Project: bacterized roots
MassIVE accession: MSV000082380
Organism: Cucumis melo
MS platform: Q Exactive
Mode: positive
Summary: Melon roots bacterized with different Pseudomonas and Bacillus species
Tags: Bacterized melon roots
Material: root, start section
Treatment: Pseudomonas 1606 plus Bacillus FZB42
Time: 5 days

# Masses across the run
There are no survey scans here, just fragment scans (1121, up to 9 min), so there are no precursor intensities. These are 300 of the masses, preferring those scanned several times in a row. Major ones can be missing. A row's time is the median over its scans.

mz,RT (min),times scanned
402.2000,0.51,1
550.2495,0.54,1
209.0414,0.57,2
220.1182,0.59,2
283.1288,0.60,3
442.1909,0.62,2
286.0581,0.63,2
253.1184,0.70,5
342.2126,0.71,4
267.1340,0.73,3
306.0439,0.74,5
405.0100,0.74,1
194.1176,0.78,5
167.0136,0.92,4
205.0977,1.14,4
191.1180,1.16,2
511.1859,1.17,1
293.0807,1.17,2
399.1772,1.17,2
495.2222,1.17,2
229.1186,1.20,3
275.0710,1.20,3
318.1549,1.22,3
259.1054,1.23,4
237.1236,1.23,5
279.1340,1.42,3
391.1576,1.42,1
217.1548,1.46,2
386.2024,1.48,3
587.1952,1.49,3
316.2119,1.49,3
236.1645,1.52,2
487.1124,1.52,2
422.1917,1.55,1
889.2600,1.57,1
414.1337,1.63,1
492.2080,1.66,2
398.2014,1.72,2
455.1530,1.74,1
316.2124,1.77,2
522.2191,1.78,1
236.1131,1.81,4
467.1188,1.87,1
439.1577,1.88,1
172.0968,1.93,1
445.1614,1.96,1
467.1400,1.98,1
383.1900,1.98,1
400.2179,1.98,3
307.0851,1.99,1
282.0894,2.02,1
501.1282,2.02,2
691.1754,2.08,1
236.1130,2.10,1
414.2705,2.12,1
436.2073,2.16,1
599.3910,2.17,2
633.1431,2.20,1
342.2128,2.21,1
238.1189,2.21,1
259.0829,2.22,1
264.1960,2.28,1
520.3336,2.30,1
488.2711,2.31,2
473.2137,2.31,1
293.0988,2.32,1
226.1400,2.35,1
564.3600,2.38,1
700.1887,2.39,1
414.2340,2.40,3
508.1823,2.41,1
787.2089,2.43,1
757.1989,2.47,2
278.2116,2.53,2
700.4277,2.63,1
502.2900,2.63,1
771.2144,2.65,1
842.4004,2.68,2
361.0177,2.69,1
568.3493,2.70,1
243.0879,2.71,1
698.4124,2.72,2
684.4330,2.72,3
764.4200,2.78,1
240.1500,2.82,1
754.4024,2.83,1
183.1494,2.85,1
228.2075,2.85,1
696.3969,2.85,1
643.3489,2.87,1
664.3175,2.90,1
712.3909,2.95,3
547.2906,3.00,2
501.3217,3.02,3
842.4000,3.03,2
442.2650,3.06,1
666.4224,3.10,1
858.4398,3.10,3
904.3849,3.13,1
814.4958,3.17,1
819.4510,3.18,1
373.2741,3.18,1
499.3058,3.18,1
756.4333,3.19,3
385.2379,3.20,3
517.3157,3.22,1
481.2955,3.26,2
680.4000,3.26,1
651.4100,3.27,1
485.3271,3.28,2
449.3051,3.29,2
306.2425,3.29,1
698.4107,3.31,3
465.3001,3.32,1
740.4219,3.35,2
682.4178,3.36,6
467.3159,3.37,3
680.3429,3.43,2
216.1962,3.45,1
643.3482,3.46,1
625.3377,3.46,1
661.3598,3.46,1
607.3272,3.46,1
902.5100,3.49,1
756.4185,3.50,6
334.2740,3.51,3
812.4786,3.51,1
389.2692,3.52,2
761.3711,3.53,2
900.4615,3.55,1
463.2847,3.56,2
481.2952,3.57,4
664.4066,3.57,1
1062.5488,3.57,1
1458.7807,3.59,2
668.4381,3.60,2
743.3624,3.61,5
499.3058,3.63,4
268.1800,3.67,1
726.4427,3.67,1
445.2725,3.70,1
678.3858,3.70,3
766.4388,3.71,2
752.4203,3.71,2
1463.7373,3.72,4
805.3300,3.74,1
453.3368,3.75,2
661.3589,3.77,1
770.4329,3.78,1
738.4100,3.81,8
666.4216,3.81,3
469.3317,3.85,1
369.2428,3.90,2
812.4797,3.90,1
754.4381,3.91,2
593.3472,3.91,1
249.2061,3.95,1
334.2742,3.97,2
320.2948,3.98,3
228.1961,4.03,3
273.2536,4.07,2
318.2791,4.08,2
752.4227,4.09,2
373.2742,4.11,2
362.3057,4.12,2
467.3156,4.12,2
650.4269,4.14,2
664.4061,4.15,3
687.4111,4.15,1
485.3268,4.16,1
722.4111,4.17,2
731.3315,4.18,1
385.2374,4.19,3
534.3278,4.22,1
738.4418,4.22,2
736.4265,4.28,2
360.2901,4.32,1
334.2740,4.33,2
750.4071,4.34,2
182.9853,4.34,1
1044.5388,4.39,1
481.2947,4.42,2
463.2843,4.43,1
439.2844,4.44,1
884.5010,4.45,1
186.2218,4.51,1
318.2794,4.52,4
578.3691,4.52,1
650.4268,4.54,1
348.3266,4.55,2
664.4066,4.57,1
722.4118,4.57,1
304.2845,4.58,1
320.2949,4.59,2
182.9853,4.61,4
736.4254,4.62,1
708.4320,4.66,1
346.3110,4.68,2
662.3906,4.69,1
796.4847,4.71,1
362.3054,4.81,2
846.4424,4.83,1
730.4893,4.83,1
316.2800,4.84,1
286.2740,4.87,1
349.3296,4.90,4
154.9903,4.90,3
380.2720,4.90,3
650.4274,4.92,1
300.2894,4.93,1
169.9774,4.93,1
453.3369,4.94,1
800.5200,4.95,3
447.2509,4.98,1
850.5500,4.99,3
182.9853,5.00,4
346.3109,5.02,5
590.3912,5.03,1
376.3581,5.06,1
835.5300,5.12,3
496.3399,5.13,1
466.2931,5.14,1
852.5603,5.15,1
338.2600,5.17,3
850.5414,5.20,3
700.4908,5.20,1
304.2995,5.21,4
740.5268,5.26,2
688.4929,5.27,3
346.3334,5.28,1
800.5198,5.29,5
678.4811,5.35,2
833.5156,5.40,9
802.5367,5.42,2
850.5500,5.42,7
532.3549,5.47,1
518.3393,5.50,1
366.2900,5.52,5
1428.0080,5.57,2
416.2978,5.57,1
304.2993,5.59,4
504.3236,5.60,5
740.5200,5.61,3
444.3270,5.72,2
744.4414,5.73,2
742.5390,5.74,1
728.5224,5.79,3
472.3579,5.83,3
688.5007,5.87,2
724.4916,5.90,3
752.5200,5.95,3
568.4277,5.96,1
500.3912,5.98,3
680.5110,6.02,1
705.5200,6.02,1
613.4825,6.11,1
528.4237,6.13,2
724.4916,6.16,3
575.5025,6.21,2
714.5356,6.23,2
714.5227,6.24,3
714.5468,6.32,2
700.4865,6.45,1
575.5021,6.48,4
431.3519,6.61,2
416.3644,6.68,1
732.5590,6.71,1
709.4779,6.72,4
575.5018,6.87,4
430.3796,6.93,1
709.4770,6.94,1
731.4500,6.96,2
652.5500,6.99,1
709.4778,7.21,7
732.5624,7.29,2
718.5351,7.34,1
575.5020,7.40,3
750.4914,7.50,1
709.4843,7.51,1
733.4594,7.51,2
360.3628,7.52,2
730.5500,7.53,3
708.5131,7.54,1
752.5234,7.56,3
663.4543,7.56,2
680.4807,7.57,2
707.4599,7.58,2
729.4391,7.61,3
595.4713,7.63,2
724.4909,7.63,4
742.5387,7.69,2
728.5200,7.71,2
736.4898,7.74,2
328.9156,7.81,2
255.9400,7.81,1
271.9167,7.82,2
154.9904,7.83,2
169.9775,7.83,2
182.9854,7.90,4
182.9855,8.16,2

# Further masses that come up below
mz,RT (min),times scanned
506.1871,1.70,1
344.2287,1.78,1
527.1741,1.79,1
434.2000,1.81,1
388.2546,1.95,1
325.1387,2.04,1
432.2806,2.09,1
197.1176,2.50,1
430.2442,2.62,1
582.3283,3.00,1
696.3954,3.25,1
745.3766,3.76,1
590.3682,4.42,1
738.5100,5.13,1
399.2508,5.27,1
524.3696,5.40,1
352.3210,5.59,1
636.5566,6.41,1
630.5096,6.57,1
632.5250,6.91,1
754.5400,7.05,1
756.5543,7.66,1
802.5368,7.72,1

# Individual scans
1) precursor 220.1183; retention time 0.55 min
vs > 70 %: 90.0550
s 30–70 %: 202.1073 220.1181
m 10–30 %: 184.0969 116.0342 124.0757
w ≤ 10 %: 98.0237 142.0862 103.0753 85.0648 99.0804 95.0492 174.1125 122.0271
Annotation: Neutral formula C9H17NO5 ([M+H]+); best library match pantothenic acid, SMILES CC(C)(CO)C(O)C(=O)NCCC(=O)O. Belongs to Organooxygen compounds.
Peaks:
  85.0648 C5H9O+
  90.0550 C3H8NO2+
  95.0492 C6H7O+
  98.0237 C4H4NO2+
  103.0753 C5H11O2+
  116.0342 C4H6NO3+
  124.0757 C7H10NO+
  142.0862 C7H12NO2+
  174.1125 C8H16NO3+
  184.0969 C9H14NO3+
  202.1073 C9H16NO4+
  220.1181 precursor

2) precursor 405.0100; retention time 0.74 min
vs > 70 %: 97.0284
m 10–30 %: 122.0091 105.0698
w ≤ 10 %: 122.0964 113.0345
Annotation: Uridine 5'-diphosphate, O=c1ccn(C2OC(COP(=O)(O)OP(=O)(O)O)C(O)C2O)c(=O)[nH]1 or a close isomer (C9H14N2O12P2, [M+H]+). Likely class: Pyrimidine nucleotides.
Peaks:
  97.0284 C5H5O2+
  105.0698 C8H9+
  113.0345 C4H5N2O2+
  122.0091 C2H4NO5+
  122.0964 C8H12N+

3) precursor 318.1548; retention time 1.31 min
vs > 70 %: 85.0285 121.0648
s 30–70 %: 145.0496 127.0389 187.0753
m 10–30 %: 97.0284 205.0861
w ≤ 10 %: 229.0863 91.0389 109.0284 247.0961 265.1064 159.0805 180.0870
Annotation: Salidroside, C14H20O7, [M+NH4]+, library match (level 2). SMILES OCC1OC(OCCc2ccc(O)cc2)C(O)C(O)C1O The spectrum does not separate it from 2-[4-(2-hydroxyethyl)phenoxy]-6-(hydroxymethyl)oxane-3,4,5-triol (OCCc1ccc(OC2OC(CO)C(O)C(O)C2O)cc1). Compound class: Organooxygen compounds.
Peaks:
  85.0285 C4H5O2+
  91.0389 C3H7O3+
  97.0284 C5H5O2+
  109.0284 C6H5O2+
  121.0648 C8H9O+
  127.0389 C6H7O3+
  145.0496 C6H9O4+
  159.0805 C11H11O+
  187.0753 C12H11O2+
  205.0861 C12H13O3+
  229.0863 C14H13O3+

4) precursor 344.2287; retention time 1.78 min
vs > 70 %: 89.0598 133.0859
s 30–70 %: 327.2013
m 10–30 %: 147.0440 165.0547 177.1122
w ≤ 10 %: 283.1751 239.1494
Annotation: C14H30O8, seen as [M+NH4]+; assigned to heptaethylene glycol, OCCOCCOCCOCCOCCOCCOCCO. Likely class: Organooxygen compounds.
Candidates for C14H30O8 [M+NH4]+, with the chance of each:
  heptaethylene glycol, OCCOCCOCCOCCOCCOCCOCCO: 0.94
  other: 0.06
Peaks:
  89.0598 C4H9O2+
  133.0859 C6H13O3+
  147.0440 C9H7O2+
  165.0547 C9H9O3+
  177.1122 C8H17O4+
  327.2013 C14H31O8+

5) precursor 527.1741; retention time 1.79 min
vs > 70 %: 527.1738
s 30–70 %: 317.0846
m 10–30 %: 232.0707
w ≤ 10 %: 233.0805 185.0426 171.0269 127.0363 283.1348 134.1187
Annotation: [M+Na]+ of C22H32O13; a weak lead is COc1cc(C=CCO)cc(OC)c1OC1OC(CO)C(O)C(O)C1OC1OCC(O)(CO)C1O or something close to it. Likely class: Organooxygen compounds.
Candidates for C22H32O13 [M+Na]+, with the chance of each:
  COc1cc(C=CCO)cc(OC)c1OC1OC(CO)C(O)C(O)C1OC1OCC(O)(CO)C1O: 0.19
  Tinosinen, COc1cc(C=CCO)cc(OC)c1OC1OC(CO)C(O)C(OC2OCC(O)(CO)C2O)C1O: 0.16
  COc1cc(C=CCO)cc(OC)c1OC1OC(CO)C(O)C(OC2OCC(O)(OC)C2O)C1O: 0.04
  other: 0.61
Peaks:
  127.0363 C4H8NaO3+
  171.0269 C5H8NaO5+
  185.0426 C6H10NaO5+
  232.0707 C11H13NaO4+•
  233.0805 C13H13O4+
  317.0846 C11H18NaO9+
  527.1738 precursor

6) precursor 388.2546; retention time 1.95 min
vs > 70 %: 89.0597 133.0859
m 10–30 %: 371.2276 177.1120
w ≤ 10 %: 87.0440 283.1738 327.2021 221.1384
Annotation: C16H34O9, seen as [M+NH4]+; assigned to Octaethylene glycol, OCCOCCOCCOCCOCCOCCOCCOCCO. Likely class: Organooxygen compounds.
Candidates for C16H34O9 [M+NH4]+, with the chance of each:
  Octaethylene glycol, OCCOCCOCCOCCOCCOCCOCCOCCO: 0.92
  other: 0.08
Peaks:
  87.0440 C4H7O2+
  89.0597 C4H9O2+
  133.0859 C6H13O3+
  177.1120 C8H17O4+
  371.2276 C16H35O9+

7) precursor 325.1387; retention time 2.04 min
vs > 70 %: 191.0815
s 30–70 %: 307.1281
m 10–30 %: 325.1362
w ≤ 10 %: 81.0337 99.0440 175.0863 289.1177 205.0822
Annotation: [M+H]+ of C15H20N2O6, probably Quinoxalinedione + 2Methyl +, Cc1cc2[nH]c(=O)c(=O)n(CC(O)C(O)C(O)CO)c2cc1C. Likely class: Diazanaphthalenes.
Candidates for C15H20N2O6 [M+H]+, with the chance of each:
  Quinoxalinedione + 2Methyl +, Cc1cc2[nH]c(=O)c(=O)n(CC(O)C(O)C(O)CO)c2cc1C: 0.84
  other: 0.16
Peaks:
  81.0337 C5H5O+
  99.0440 C5H7O2+
  175.0863 C10H11N2O+
  191.0815 C10H11N2O2+
  307.1281 C15H19N2O5+
  325.1362 precursor

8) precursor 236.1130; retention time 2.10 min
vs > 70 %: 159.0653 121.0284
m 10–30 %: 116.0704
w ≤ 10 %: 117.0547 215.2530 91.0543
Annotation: [M+NH4]+ of C9H14O6, probably triacetin, CC(=O)OCC(COC(C)=O)OC(C)=O.
Candidates for C9H14O6 [M+NH4]+, with the chance of each:
  triacetin, CC(=O)OCC(COC(C)=O)OC(C)=O: 0.85
  1,1-diacetyloxypropan-2-yl acetate, CC(=O)OC(C)C(OC(C)=O)OC(C)=O: 0.03
  other: 0.12
Peaks:
  121.0284 C7H5O2+
  159.0653 C7H11O4+

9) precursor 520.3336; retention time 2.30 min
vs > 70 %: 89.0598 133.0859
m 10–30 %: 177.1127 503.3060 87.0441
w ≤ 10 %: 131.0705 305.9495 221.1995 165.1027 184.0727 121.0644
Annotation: Putatively undecaethylene glycol (C22H46O12, [M+NH4]+): OCCOCCOCCOCCOCCOCCOCCOCCOCCOCCOCCO. (Organooxygen compounds).
Peaks:
  87.0441 C4H7O2+
  89.0598 C4H9O2+
  131.0705 C6H11O3+
  133.0859 C6H13O3+
  177.1127 C8H17O4+
  503.3060 C22H47O12+

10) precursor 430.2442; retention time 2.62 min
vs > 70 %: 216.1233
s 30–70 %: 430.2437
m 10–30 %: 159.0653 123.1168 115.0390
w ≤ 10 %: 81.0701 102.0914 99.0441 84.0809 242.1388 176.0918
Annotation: [M+H]+ of C21H35NO8, probably COC(=O)CCC(=O)OCCN1C(C)(C)CC(OC(=O)CCC(=O)OC)CC1(C)C. Likely class: Carboxylic acids and derivatives.
Candidates for C21H35NO8 [M+H]+, with the chance of each:
  COC(=O)CCC(=O)OCCN1C(C)(C)CC(OC(=O)CCC(=O)OC)CC1(C)C: 0.78
  other: 0.22
Peaks:
  81.0701 C6H9+
  84.0809 C5H10N+ tetrahydropyridinium (piperidine type)
  99.0441 C5H7O2+
  102.0914 C5H12NO+
  115.0390 C5H7O3+
  123.1168 C9H15+
  159.0653 C7H11O4+
  176.0918 C7H14NO4+
  216.1233 C10H18NO4+
  242.1388 C12H20NO4+
  430.2437 precursor

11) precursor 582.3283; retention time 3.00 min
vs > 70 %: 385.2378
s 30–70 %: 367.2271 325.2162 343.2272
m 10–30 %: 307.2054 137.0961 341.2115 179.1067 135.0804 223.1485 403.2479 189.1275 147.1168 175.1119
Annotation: [M+NH4]+ of C30H44O10; a weak lead is CC(=O)C1C(O)CC2(C)C3CC=C4C(CC(OC5OC(CO)C(O)C(O)C5O)C(=O)C4(C)C)C3(C)C(=O)CC12C or something close to it. Likely class: Steroids and steroid derivatives.
Candidates for C30H44O10 [M+NH4]+, with the chance of each:
  CC(=O)C1C(O)CC2(C)C3CC=C4C(CC(OC5OC(CO)C(O)C(O)C5O)C(=O)C4(C)C)C3(C)C(=O)CC12C: 0.39
  other: 0.61
Peaks:
  135.0804 C9H11O+
  137.0961 C9H13O+
  147.1168 C11H15+
  175.1119 C12H15O+
  179.1067 C11H15O2+
  189.1275 C13H17O+
  223.1485 C17H19+
  307.2054 C22H27O+
  325.2162 C22H29O2+
  341.2115 C22H29O3+
  343.2272 C22H31O3+
  385.2378 C24H33O4+
  403.2479 C24H35O5+

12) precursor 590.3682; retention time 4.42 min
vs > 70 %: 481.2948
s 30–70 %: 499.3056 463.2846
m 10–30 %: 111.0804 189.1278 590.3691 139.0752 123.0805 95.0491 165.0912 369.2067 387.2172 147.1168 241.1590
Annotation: Tentatively CCC(=O)OC(C)(C)C=CC(=O)C(C)(O)C1C(O)CC2(C)C3CC=C4C(CC(O)C(=O)C4(C)C)C3(C)C(=O)CC12C (C33H48O8, [M+NH4]+). Likely class: Steroids and steroid derivatives.
Candidates for C33H48O8 [M+NH4]+, with the chance of each:
  CCC(=O)OC(C)(C)C=CC(=O)C(C)(O)C1C(O)CC2(C)C3CC=C4C(CC(O)C(=O)C4(C)C)C3(C)C(=O)CC12C: 0.62
  other: 0.38
Peaks:
  95.0491 C6H7O+
  111.0804 C7H11O+
  123.0805 C8H11O+
  139.0752 C8H11O2+
  147.1168 C11H15+
  165.0912 C10H13O2+
  189.1278 C13H17O+
  241.1590 C17H21O+
  369.2067 C23H29O4+
  387.2172 C23H31O5+
  463.2846 C30H39O4+
  481.2948 C30H41O5+
  499.3056 C30H43O6+
  590.3691 precursor

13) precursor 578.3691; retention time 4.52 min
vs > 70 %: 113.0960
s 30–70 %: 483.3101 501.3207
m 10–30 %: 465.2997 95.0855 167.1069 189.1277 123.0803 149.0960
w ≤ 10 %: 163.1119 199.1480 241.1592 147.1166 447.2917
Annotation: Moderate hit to Dihydrocucurbitacin b, CC(=O)OC(C)(C)CCC(=O)C(C)(O)C1C(O)CC2(C)C3CC=C4C(CC(O)C(=O)C4(C)C)C3(C)C(=O)CC12C; C32H48O8 as [M+NH4]+. The formula is firmer than the structure. Compound class: Steroids and steroid derivatives.
Peaks:
  95.0855 C7H11+
  113.0960 C7H13O+
  123.0803 C8H11O+
  147.1166 C11H15+
  149.0960 C10H13O+
  163.1119 C11H15O+
  167.1069 C10H15O2+
  189.1277 C13H17O+
  199.1480 C15H19+
  465.2997 C30H41O4+
  483.3101 C30H43O5+
  501.3207 C30H45O6+

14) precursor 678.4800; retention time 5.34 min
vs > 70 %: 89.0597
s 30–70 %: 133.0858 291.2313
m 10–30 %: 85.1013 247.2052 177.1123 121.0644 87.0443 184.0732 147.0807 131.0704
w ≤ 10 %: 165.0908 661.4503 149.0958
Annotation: [M+NH4]+ of C35H64O11; a weak lead is CCCCCCCCCc1ccc(OCCOCCOCCOCCOCCOCCOCCOCCOCCOCCO)cc1 or something close to it. Likely class: Phenol ethers.
Candidates for C35H64O11 [M+NH4]+, with the chance of each:
  CCCCCCCCCc1ccc(OCCOCCOCCOCCOCCOCCOCCOCCOCCOCCO)cc1: 0.18
  CCCCCCC(C)(C)c1ccc(OCCOCCOCCOCCOCCOCCOCCOCCOCCOCCO)cc1: 0.14
  CC(C)CC(C)CC(C)c1ccc(OCCOCCOCCOCCOCCOCCOCCOCCOCCOCCO)cc1: 0.06
  other: 0.62
Peaks:
  85.1013 C6H13+
  87.0443 C4H7O2+
  89.0597 C4H9O2+
  121.0644 C8H9O+
  131.0704 C6H11O3+
  133.0858 C6H13O3+
  147.0807 C10H11O+
  149.0958 C10H13O+
  165.0908 C10H13O2+
  177.1123 C8H17O4+
  247.2052 C17H27O+
  291.2313 C19H31O2+
  661.4503 C35H65O11+

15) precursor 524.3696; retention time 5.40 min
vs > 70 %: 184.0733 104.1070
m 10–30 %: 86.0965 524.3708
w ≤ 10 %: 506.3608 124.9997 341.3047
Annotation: Lipid: LPC 18:0 (C26H54NO7P, [M+H]+). Branching and the place of the chain on the backbone are not determined.
Peaks:
  86.0965 C5H12N+
  104.1070 C5H14NO+
  124.9997 C2H6O4P+
  184.0733 C5H15NO4P+
  506.3608 C26H53NO6P+
  524.3708 precursor

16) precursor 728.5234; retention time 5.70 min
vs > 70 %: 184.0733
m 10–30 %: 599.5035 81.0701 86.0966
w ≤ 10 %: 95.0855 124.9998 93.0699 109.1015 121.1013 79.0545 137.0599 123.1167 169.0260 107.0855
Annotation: Level 3: PC 32:3 | C40H74NO8P | [M+H]+.
Peaks:
  81.0701 C6H9+
  86.0966 C5H12N+
  93.0699 C7H9+
  95.0855 C7H11+
  109.1015 C8H13+
  124.9998 C2H6O4P+
  184.0733 C5H15NO4P+
  599.5035 C39H67O4+

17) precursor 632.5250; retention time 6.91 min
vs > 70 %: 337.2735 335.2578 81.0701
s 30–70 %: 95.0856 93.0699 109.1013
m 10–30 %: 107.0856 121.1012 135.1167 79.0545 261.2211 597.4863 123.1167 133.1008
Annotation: The fragments point to diacylglycerol: DG 18:2_18:3, C39H66O5, [M+NH4]+.
Peaks:
  79.0545 C6H7+
  81.0701 C6H9+
  93.0699 C7H9+
  95.0856 C7H11+
  107.0856 C8H11+
  109.1013 C8H13+
  123.1167 C9H15+
  133.1008 C10H13+
  135.1167 C10H15+
  261.2211 C18H29O+
  335.2578 C21H35O3+
  337.2735 C21H37O3+
  597.4863 C39H65O4+

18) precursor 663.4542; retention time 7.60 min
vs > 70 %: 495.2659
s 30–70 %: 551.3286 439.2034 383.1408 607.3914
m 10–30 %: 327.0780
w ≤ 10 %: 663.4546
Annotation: [M+H]+ of Tris(2,4-di-tert-butylphenyl)phosphate (C42H63O4P); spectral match. c1c(C(C)(C)C)ccc(OP(=O)(Oc2ccc(C(C)(C)C)cc2C(C)(C)C)Oc2ccc(C(C)(C)C)cc2C(C)(C)C)c1C(C)(C)C. Class: Organic acids and derivatives / Organic phosphoric acids and derivatives.
Peaks:
  383.1408 C22H24O4P+
  439.2034 C26H32O4P+
  495.2659 C30H40O4P+
  551.3286 C34H48O4P+
  607.3914 C38H56O4P+
  663.4546 precursor

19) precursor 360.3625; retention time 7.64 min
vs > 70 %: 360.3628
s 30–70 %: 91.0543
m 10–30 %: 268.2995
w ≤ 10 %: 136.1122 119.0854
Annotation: Cetalkonium, CCCCCCCCCCCCCCCC[N+](C)(C)Cc1ccccc1 or a close isomer (C25H46N, [M]+). Likely class: Benzene and substituted derivatives.
Peaks:
  91.0543 C7H7+
  119.0854 C9H11+
  136.1122 C9H14N+
  268.2995 C18H38N+
  360.3628 precursor

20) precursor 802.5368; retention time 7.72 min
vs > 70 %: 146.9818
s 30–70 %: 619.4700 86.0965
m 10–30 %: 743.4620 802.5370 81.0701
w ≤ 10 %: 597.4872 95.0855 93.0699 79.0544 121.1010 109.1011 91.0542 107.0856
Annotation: Lipid PC 36:5 (C44H78NO8P, [M+Na]+); chains and positions are not fixed.
Peaks:
  79.0544 C6H7+
  81.0701 C6H9+
  86.0965 C5H12N+
  93.0699 C7H9+
  95.0855 C7H11+
  109.1011 C8H13+
  146.9818 C2H5NaO4P+
  743.4620 C41H69NaO8P+
  802.5370 precursor

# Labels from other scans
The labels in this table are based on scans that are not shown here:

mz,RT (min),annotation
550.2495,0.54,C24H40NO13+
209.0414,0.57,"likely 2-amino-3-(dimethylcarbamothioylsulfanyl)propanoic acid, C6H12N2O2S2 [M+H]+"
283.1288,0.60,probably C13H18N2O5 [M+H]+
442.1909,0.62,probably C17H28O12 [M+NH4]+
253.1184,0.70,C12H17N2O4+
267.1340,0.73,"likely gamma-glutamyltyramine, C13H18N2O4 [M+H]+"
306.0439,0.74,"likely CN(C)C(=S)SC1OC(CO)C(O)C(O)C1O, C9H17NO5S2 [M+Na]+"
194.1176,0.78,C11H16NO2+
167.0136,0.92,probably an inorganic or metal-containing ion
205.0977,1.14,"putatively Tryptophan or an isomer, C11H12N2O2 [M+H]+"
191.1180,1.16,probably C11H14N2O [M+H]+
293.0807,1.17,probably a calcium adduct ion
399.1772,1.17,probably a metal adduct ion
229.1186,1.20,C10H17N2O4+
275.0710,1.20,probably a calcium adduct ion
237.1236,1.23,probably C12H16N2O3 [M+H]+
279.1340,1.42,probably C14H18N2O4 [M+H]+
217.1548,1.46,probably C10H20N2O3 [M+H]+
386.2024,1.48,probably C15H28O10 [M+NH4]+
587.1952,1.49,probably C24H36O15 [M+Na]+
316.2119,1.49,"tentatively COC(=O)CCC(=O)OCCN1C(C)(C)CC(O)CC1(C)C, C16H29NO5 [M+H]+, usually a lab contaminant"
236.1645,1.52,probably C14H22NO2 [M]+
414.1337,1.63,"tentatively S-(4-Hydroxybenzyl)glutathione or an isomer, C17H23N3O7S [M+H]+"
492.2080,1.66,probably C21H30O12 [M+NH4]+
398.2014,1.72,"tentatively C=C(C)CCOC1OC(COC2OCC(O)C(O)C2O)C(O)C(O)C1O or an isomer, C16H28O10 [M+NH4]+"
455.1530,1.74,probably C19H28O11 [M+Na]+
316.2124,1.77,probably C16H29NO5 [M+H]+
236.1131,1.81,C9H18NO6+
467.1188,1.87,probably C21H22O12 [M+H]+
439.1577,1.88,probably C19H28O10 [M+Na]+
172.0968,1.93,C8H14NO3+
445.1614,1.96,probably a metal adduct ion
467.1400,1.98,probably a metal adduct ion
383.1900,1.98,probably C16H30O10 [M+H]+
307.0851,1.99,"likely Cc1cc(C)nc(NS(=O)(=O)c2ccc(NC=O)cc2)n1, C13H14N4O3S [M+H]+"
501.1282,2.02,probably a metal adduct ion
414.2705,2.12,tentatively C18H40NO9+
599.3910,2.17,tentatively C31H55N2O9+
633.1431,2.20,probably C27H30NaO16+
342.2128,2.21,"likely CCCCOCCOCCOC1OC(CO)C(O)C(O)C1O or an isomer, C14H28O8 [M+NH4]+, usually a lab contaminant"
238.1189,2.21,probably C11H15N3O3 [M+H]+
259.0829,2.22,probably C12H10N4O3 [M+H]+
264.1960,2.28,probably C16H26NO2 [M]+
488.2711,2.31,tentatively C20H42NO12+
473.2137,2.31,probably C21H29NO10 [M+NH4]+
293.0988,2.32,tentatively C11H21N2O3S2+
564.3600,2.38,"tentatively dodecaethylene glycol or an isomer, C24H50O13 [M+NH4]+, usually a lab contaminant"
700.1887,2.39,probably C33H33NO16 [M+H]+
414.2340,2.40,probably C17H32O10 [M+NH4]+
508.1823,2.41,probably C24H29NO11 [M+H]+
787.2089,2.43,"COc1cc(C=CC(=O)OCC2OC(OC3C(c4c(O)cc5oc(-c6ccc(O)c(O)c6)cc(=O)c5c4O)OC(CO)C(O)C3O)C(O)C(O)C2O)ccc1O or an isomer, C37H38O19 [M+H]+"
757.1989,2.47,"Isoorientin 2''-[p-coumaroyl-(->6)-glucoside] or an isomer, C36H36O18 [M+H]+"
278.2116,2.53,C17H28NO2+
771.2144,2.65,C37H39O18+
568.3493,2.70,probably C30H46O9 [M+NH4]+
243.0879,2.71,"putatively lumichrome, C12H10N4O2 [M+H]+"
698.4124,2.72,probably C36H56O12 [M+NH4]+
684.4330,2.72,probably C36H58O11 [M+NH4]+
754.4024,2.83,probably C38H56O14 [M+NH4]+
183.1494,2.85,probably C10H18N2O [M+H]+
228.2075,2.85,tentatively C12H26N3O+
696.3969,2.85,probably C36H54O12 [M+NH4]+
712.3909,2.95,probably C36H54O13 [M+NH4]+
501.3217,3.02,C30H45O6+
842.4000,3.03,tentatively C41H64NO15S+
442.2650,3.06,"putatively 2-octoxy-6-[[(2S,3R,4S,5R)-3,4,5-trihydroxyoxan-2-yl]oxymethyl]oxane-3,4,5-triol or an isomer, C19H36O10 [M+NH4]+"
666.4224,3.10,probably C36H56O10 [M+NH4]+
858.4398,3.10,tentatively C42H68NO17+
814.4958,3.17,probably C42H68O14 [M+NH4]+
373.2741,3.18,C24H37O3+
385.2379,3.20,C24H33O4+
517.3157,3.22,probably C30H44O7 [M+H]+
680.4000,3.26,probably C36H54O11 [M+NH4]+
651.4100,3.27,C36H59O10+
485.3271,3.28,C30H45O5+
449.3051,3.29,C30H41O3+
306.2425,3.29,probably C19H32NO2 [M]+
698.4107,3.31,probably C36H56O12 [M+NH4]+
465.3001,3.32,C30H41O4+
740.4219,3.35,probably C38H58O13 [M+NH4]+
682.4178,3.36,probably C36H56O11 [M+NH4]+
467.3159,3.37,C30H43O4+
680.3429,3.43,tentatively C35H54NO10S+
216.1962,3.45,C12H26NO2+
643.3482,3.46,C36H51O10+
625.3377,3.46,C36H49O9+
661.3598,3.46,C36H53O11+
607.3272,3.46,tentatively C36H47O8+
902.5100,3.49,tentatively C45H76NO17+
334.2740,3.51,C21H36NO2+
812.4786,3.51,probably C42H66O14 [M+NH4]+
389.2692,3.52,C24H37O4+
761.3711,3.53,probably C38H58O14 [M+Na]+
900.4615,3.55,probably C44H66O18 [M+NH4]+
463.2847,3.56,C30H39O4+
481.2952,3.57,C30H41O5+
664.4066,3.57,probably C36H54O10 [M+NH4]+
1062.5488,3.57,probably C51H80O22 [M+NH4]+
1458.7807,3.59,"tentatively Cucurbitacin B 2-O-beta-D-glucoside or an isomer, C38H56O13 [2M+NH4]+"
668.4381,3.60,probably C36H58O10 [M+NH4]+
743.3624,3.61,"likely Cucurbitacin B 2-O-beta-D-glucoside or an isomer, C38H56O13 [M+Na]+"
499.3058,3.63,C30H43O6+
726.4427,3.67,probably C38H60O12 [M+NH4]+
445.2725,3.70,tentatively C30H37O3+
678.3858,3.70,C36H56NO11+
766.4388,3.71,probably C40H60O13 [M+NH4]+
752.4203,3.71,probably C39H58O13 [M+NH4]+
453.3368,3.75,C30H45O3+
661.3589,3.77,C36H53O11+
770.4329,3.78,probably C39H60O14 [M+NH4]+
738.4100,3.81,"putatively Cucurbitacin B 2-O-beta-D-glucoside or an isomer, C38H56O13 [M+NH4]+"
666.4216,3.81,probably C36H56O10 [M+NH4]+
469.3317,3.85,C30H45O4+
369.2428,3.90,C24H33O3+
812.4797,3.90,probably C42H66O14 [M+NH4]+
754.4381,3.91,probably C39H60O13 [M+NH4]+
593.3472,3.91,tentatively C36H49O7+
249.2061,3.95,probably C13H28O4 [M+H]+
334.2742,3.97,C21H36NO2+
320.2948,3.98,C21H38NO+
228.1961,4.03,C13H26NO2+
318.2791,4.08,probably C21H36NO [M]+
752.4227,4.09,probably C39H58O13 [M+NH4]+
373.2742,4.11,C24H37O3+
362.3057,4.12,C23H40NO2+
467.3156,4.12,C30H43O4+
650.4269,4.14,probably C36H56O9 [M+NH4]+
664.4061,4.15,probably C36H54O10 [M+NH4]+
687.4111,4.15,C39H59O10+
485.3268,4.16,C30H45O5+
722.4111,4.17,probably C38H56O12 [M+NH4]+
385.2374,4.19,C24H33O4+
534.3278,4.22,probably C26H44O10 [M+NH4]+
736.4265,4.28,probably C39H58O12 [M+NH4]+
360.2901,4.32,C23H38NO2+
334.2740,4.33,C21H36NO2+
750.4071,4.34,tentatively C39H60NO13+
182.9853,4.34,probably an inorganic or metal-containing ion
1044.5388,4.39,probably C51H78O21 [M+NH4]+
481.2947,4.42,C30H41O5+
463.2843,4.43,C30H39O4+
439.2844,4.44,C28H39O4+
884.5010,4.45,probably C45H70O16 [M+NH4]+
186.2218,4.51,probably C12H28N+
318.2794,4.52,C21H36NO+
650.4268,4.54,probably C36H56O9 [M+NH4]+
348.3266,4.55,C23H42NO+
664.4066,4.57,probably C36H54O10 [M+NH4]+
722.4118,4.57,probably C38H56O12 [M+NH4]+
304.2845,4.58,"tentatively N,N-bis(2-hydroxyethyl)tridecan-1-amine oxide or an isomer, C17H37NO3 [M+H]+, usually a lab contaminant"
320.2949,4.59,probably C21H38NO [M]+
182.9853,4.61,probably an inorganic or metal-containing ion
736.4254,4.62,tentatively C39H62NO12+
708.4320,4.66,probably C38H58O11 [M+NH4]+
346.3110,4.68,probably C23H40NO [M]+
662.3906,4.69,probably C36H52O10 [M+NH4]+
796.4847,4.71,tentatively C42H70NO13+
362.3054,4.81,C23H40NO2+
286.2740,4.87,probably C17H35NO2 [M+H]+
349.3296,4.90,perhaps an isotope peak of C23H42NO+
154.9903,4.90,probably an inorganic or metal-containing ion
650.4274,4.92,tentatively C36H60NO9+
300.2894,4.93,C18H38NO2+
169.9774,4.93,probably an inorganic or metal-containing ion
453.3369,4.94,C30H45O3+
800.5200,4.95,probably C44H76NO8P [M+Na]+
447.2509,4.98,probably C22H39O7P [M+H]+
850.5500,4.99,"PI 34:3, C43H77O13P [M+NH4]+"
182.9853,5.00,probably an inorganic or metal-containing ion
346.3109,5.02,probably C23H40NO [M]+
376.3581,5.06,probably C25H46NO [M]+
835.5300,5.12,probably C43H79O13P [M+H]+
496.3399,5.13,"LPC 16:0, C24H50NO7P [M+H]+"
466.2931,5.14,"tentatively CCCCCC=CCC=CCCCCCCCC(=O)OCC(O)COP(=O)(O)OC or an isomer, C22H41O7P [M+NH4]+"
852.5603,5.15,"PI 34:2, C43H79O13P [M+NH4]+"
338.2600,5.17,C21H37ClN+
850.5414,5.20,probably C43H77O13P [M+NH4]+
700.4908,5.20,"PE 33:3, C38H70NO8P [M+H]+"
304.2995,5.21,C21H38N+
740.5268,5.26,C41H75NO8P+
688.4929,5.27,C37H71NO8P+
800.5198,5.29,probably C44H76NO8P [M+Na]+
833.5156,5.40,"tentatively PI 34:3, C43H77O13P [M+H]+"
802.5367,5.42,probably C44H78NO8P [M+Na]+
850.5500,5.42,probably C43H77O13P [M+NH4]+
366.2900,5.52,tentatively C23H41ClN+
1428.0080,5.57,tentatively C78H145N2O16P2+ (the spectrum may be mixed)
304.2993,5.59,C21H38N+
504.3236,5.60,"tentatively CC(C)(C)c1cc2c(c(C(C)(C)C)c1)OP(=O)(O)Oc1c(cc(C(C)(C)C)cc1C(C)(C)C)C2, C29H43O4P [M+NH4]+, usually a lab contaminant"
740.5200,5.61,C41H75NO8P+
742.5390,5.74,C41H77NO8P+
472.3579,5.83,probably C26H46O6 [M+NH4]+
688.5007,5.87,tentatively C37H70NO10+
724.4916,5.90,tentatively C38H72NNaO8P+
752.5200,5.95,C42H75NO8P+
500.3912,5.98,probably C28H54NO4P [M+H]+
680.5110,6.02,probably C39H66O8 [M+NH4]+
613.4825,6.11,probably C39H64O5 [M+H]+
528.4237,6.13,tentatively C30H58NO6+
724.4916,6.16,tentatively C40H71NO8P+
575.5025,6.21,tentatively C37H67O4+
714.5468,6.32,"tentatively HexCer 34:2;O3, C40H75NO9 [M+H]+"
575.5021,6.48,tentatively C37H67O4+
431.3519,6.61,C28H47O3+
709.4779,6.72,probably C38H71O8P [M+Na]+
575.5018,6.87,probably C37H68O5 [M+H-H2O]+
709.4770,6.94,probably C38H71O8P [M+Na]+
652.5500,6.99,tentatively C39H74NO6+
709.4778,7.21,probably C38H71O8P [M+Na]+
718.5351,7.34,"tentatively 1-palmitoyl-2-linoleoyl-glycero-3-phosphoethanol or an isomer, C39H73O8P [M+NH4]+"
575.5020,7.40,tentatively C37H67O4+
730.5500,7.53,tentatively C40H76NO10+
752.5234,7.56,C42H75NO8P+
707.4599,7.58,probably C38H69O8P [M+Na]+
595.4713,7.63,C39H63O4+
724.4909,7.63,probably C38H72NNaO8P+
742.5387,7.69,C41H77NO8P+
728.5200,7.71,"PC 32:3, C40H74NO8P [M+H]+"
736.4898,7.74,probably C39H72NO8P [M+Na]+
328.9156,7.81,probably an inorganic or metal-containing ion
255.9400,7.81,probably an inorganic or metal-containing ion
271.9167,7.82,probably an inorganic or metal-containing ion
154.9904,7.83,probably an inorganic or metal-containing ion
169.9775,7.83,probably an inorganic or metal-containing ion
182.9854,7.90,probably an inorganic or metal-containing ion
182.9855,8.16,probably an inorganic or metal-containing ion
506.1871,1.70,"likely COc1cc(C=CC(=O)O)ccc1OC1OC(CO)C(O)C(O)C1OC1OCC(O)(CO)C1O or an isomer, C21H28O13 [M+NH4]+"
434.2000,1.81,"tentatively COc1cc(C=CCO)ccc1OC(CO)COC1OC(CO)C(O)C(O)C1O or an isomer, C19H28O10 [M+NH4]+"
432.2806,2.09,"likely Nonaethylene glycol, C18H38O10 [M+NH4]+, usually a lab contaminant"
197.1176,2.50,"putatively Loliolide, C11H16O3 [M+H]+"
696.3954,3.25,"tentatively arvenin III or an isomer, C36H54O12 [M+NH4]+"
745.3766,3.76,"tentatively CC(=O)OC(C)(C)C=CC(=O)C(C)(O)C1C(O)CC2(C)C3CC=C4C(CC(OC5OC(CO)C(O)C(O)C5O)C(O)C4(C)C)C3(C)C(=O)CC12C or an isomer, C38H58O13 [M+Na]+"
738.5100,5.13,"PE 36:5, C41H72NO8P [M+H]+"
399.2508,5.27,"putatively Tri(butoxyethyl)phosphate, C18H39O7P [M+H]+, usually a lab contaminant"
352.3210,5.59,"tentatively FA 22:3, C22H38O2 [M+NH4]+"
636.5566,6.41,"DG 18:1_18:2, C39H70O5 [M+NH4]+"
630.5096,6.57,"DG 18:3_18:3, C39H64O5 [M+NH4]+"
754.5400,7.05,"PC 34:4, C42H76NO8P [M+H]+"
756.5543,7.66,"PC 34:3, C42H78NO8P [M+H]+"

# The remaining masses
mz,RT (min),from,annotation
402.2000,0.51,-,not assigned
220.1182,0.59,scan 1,"putatively pantothenic acid, C9H17NO5 [M+H]+"
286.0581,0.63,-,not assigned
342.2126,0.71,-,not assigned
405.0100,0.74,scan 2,"Uridine 5'-diphosphate or an isomer, C9H14N2O12P2 [M+H]+"
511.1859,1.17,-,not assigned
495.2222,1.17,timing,probably [2M+Na]+ of the molecule that gives 237.1236 (C12H16N2O3)
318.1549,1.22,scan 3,"putatively Salidroside or an isomer, C14H20O7 [M+NH4]+"
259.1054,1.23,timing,probably [M+Na]+ of the molecule that gives 237.1236 (C12H16N2O3)
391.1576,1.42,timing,probably [M+Na]+ of the molecule that gives 386.2024 (C15H28O10)
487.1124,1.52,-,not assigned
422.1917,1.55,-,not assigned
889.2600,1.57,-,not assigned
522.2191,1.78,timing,probably [M+NH4]+ of the molecule that gives 527.1741 (C22H32O13)
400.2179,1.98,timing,probably [M+NH4]+ of the molecule that gives 383.1900 (C16H30O10)
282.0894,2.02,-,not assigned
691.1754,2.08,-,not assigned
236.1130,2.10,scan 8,"likely triacetin, C9H14O6 [M+NH4]+"
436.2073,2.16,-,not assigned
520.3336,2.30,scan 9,"putatively undecaethylene glycol, C22H46O12 [M+NH4]+, usually a lab contaminant"
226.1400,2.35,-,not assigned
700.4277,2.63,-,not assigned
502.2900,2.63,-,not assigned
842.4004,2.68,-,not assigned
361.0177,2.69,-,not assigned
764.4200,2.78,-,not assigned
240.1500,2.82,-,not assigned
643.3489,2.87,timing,probably [M+H-2H2O]+ of the molecule that gives 696.3969 (C36H54O12)
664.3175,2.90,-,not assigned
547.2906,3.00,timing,probably [M+H-H2O]+ of the molecule that gives 582.3283 (C30H44O10)
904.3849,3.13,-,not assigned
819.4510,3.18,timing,probably [M+Na]+ of the molecule that gives 814.4958 (C42H68O14)
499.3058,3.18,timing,probably [M+H-H2O]+ of the molecule that gives 517.3157 (C30H44O7)
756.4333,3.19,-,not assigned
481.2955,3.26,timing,probably [M+H-2H2O]+ of the molecule that gives 517.3157 (C30H44O7)
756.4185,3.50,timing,probably [M+NH4]+ of the molecule that gives 761.3711 (C38H58O14)
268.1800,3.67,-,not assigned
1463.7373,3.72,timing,probably [2M+Na]+ of the molecule that gives 738.4100 (putatively Cucurbitacin B 2-O-beta-D-glucoside or an isomer)
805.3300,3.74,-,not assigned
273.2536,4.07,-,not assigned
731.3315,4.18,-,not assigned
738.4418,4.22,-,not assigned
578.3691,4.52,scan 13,"tentatively Dihydrocucurbitacin b or an isomer, C32H48O8 [M+NH4]+"
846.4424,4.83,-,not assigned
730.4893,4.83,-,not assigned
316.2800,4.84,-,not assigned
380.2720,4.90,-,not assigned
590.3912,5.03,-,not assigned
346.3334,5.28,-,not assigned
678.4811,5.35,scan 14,"tentatively CCCCCCCCCc1ccc(OCCOCCOCCOCCOCCOCCOCCOCCOCCOCCO)cc1 or an isomer, C35H64O11 [M+NH4]+, usually a lab contaminant"
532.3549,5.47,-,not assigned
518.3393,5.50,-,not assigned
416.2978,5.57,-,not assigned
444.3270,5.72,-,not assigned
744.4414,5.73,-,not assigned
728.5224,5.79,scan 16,"PC 32:3, C40H74NO8P [M+H]+"
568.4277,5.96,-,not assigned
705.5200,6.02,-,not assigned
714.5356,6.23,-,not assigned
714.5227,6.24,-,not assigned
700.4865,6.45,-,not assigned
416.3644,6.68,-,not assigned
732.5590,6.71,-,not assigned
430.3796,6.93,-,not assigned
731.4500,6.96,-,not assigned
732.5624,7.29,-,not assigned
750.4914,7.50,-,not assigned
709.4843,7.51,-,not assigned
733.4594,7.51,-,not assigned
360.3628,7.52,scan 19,"Cetalkonium or an isomer, C25H46N [M]+, usually a lab contaminant"
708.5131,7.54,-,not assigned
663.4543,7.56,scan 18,"putatively Tris(2,4-di-tert-butylphenyl)phosphate, C42H63O4P [M+H]+, usually a lab contaminant"
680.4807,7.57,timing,"probably [M+NH4]+ of the molecule that gives 663.4543 (putatively Tris(2,4-di-tert-butylphenyl)phosphate), usually a lab contaminant"
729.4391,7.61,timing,probably [M+2Na-H]+ of the molecule that gives 707.4599 (C38H69O8P)
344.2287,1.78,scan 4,"heptaethylene glycol, C14H30O8 [M+NH4]+, usually a lab contaminant"
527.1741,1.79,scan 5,"tentatively COc1cc(C=CCO)cc(OC)c1OC1OC(CO)C(O)C(O)C1OC1OCC(O)(CO)C1O or an isomer, C22H32O13 [M+Na]+"
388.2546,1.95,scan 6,"Octaethylene glycol, C16H34O9 [M+NH4]+, usually a lab contaminant"
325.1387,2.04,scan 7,"likely Quinoxalinedione + 2Methyl +, C15H20N2O6 [M+H]+"
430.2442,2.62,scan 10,"likely COC(=O)CCC(=O)OCCN1C(C)(C)CC(OC(=O)CCC(=O)OC)CC1(C)C, C21H35NO8 [M+H]+, usually a lab contaminant"
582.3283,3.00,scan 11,"tentatively CC(=O)C1C(O)CC2(C)C3CC=C4C(CC(OC5OC(CO)C(O)C(O)C5O)C(=O)C4(C)C)C3(C)C(=O)CC12C or an isomer, C30H44O10 [M+NH4]+"
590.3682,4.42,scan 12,"tentatively CCC(=O)OC(C)(C)C=CC(=O)C(C)(O)C1C(O)CC2(C)C3CC=C4C(CC(O)C(=O)C4(C)C)C3(C)C(=O)CC12C, C33H48O8 [M+NH4]+"
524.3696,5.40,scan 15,"LPC 18:0, C26H54NO7P [M+H]+"
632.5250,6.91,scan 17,"DG 18:2_18:3, C39H66O5 [M+NH4]+"
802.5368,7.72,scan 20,"PC 36:5, C44H78NO8P [M+Na]+"

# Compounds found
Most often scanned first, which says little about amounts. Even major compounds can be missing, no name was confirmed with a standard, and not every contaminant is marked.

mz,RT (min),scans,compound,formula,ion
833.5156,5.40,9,tentatively PI 34:3,C43H77O13P,[M+H]+
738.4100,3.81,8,putatively Cucurbitacin B 2-O-beta-D-glucoside or an isomer,C38H56O13,[M+NH4]+
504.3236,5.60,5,"tentatively CC(C)(C)c1cc2c(c(C(C)(C)C)c1)OP(=O)(O)Oc1c(cc(C(C)(C)C)cc1C(C)(C)C)C2, usually a lab contaminant",C29H43O4P,[M+NH4]+
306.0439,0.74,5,likely CN(C)C(=S)SC1OC(CO)C(O)C(O)C1O,C9H17NO5S2,[M+Na]+
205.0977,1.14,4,putatively Tryptophan or an isomer,C11H12N2O2,[M+H]+
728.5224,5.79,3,PC 32:3,C40H74NO8P,[M+H]+
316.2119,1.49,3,"tentatively COC(=O)CCC(=O)OCCN1C(C)(C)CC(O)CC1(C)C, usually a lab contaminant",C16H29NO5,[M+H]+
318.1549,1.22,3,putatively Salidroside or an isomer,C14H20O7,[M+NH4]+
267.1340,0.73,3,likely gamma-glutamyltyramine,C13H18N2O4,[M+H]+
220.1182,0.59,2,putatively pantothenic acid,C9H17NO5,[M+H]+
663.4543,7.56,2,"putatively Tris(2,4-di-tert-butylphenyl)phosphate, usually a lab contaminant",C42H63O4P,[M+H]+
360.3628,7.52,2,"Cetalkonium or an isomer, usually a lab contaminant",C25H46N,[M]+
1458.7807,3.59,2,tentatively Cucurbitacin B 2-O-beta-D-glucoside or an isomer,C38H56O13,[2M+NH4]+
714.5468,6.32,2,tentatively HexCer 34:2;O3,C40H75NO9,[M+H]+
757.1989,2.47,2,Isoorientin 2''-[p-coumaroyl-(->6)-glucoside] or an isomer,C36H36O18,[M+H]+
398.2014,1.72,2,tentatively C=C(C)CCOC1OC(COC2OCC(O)C(O)C2O)C(O)C(O)C1O or an isomer,C16H28O10,[M+NH4]+
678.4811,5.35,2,"tentatively CCCCCCCCCc1ccc(OCCOCCOCCOCCOCCOCCOCCOCCOCCOCCO)cc1 or an isomer, usually a lab contaminant",C35H64O11,[M+NH4]+
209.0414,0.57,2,likely 2-amino-3-(dimethylcarbamothioylsulfanyl)propanoic acid,C6H12N2O2S2,[M+H]+
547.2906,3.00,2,tentatively CC(=O)C1C(O)CC2(C)C3CC=C4C(CC(OC5OC(CO)C(O)C(O)C5O)C(=O)C4(C)C)C3(C)C(=O)CC12C or an isomer,C30H44O10,probably [M+H-H2O]+
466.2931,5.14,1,tentatively CCCCCC=CCC=CCCCCCCCC(=O)OCC(O)COP(=O)(O)OC or an isomer,C22H41O7P,[M+NH4]+
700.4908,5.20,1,PE 33:3,C38H70NO8P,[M+H]+
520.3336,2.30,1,"putatively undecaethylene glycol, usually a lab contaminant",C22H46O12,[M+NH4]+
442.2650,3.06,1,"putatively 2-octoxy-6-[[(2S,3R,4S,5R)-3,4,5-trihydroxyoxan-2-yl]oxymethyl]oxane-3,4,5-triol or an isomer",C19H36O10,[M+NH4]+
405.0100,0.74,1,Uridine 5'-diphosphate or an isomer,C9H14N2O12P2,[M+H]+
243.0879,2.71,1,putatively lumichrome,C12H10N4O2,[M+H]+
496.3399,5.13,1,LPC 16:0,C24H50NO7P,[M+H]+
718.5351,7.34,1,tentatively 1-palmitoyl-2-linoleoyl-glycero-3-phosphoethanol or an isomer,C39H73O8P,[M+NH4]+
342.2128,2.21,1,"likely CCCCOCCOCCOC1OC(CO)C(O)C(O)C1O or an isomer, usually a lab contaminant",C14H28O8,[M+NH4]+
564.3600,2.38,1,"tentatively dodecaethylene glycol or an isomer, usually a lab contaminant",C24H50O13,[M+NH4]+
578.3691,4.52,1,tentatively Dihydrocucurbitacin b or an isomer,C32H48O8,[M+NH4]+
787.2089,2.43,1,COc1cc(C=CC(=O)OCC2OC(OC3C(c4c(O)cc5oc(-c6ccc(O)c(O)c6)cc(=O)c5c4O)OC(CO)C(O)C3O)C(O)C(O)C2O)ccc1O or an isomer,C37H38O19,[M+H]+
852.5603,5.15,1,PI 34:2,C43H79O13P,[M+NH4]+
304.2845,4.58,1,"tentatively N,N-bis(2-hydroxyethyl)tridecan-1-amine oxide or an isomer, usually a lab contaminant",C17H37NO3,[M+H]+
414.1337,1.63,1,tentatively S-(4-Hydroxybenzyl)glutathione or an isomer,C17H23N3O7S,[M+H]+
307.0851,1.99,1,likely Cc1cc(C)nc(NS(=O)(=O)c2ccc(NC=O)cc2)n1,C13H14N4O3S,[M+H]+
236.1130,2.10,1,likely triacetin,C9H14O6,[M+NH4]+
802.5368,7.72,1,PC 36:5,C44H78NO8P,[M+Na]+
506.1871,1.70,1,likely COc1cc(C=CC(=O)O)ccc1OC1OC(CO)C(O)C(O)C1OC1OCC(O)(CO)C1O or an isomer,C21H28O13,[M+NH4]+
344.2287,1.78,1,"heptaethylene glycol, usually a lab contaminant",C14H30O8,[M+NH4]+
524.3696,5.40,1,LPC 18:0,C26H54NO7P,[M+H]+
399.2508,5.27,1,"putatively Tri(butoxyethyl)phosphate, usually a lab contaminant",C18H39O7P,[M+H]+
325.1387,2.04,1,likely Quinoxalinedione + 2Methyl +,C15H20N2O6,[M+H]+
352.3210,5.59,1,tentatively FA 22:3,C22H38O2,[M+NH4]+
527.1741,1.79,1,tentatively COc1cc(C=CCO)cc(OC)c1OC1OC(CO)C(O)C(O)C1OC1OCC(O)(CO)C1O or an isomer,C22H32O13,[M+Na]+
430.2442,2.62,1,"likely COC(=O)CCC(=O)OCCN1C(C)(C)CC(OC(=O)CCC(=O)OC)CC1(C)C, usually a lab contaminant",C21H35NO8,[M+H]+
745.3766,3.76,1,tentatively CC(=O)OC(C)(C)C=CC(=O)C(C)(O)C1C(O)CC2(C)C3CC=C4C(CC(OC5OC(CO)C(O)C(O)C5O)C(O)C4(C)C)C3(C)C(=O)CC12C or an isomer,C38H58O13,[M+Na]+
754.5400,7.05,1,PC 34:4,C42H76NO8P,[M+H]+
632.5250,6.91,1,DG 18:2_18:3,C39H66O5,[M+NH4]+
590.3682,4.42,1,tentatively CCC(=O)OC(C)(C)C=CC(=O)C(C)(O)C1C(O)CC2(C)C3CC=C4C(CC(O)C(=O)C4(C)C)C3(C)C(=O)CC12C,C33H48O8,[M+NH4]+
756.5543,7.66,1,PC 34:3,C42H78NO8P,[M+H]+
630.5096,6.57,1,DG 18:3_18:3,C39H64O5,[M+NH4]+
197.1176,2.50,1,putatively Loliolide,C11H16O3,[M+H]+
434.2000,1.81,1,tentatively COc1cc(C=CCO)ccc1OC(CO)COC1OC(CO)C(O)C(O)C1O or an isomer,C19H28O10,[M+NH4]+
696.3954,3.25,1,tentatively arvenin III or an isomer,C36H54O12,[M+NH4]+
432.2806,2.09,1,"likely Nonaethylene glycol, usually a lab contaminant",C18H38O10,[M+NH4]+
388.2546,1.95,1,"Octaethylene glycol, usually a lab contaminant",C16H34O9,[M+NH4]+
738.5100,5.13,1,PE 36:5,C41H72NO8P,[M+H]+
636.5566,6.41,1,DG 18:1_18:2,C39H70O5,[M+NH4]+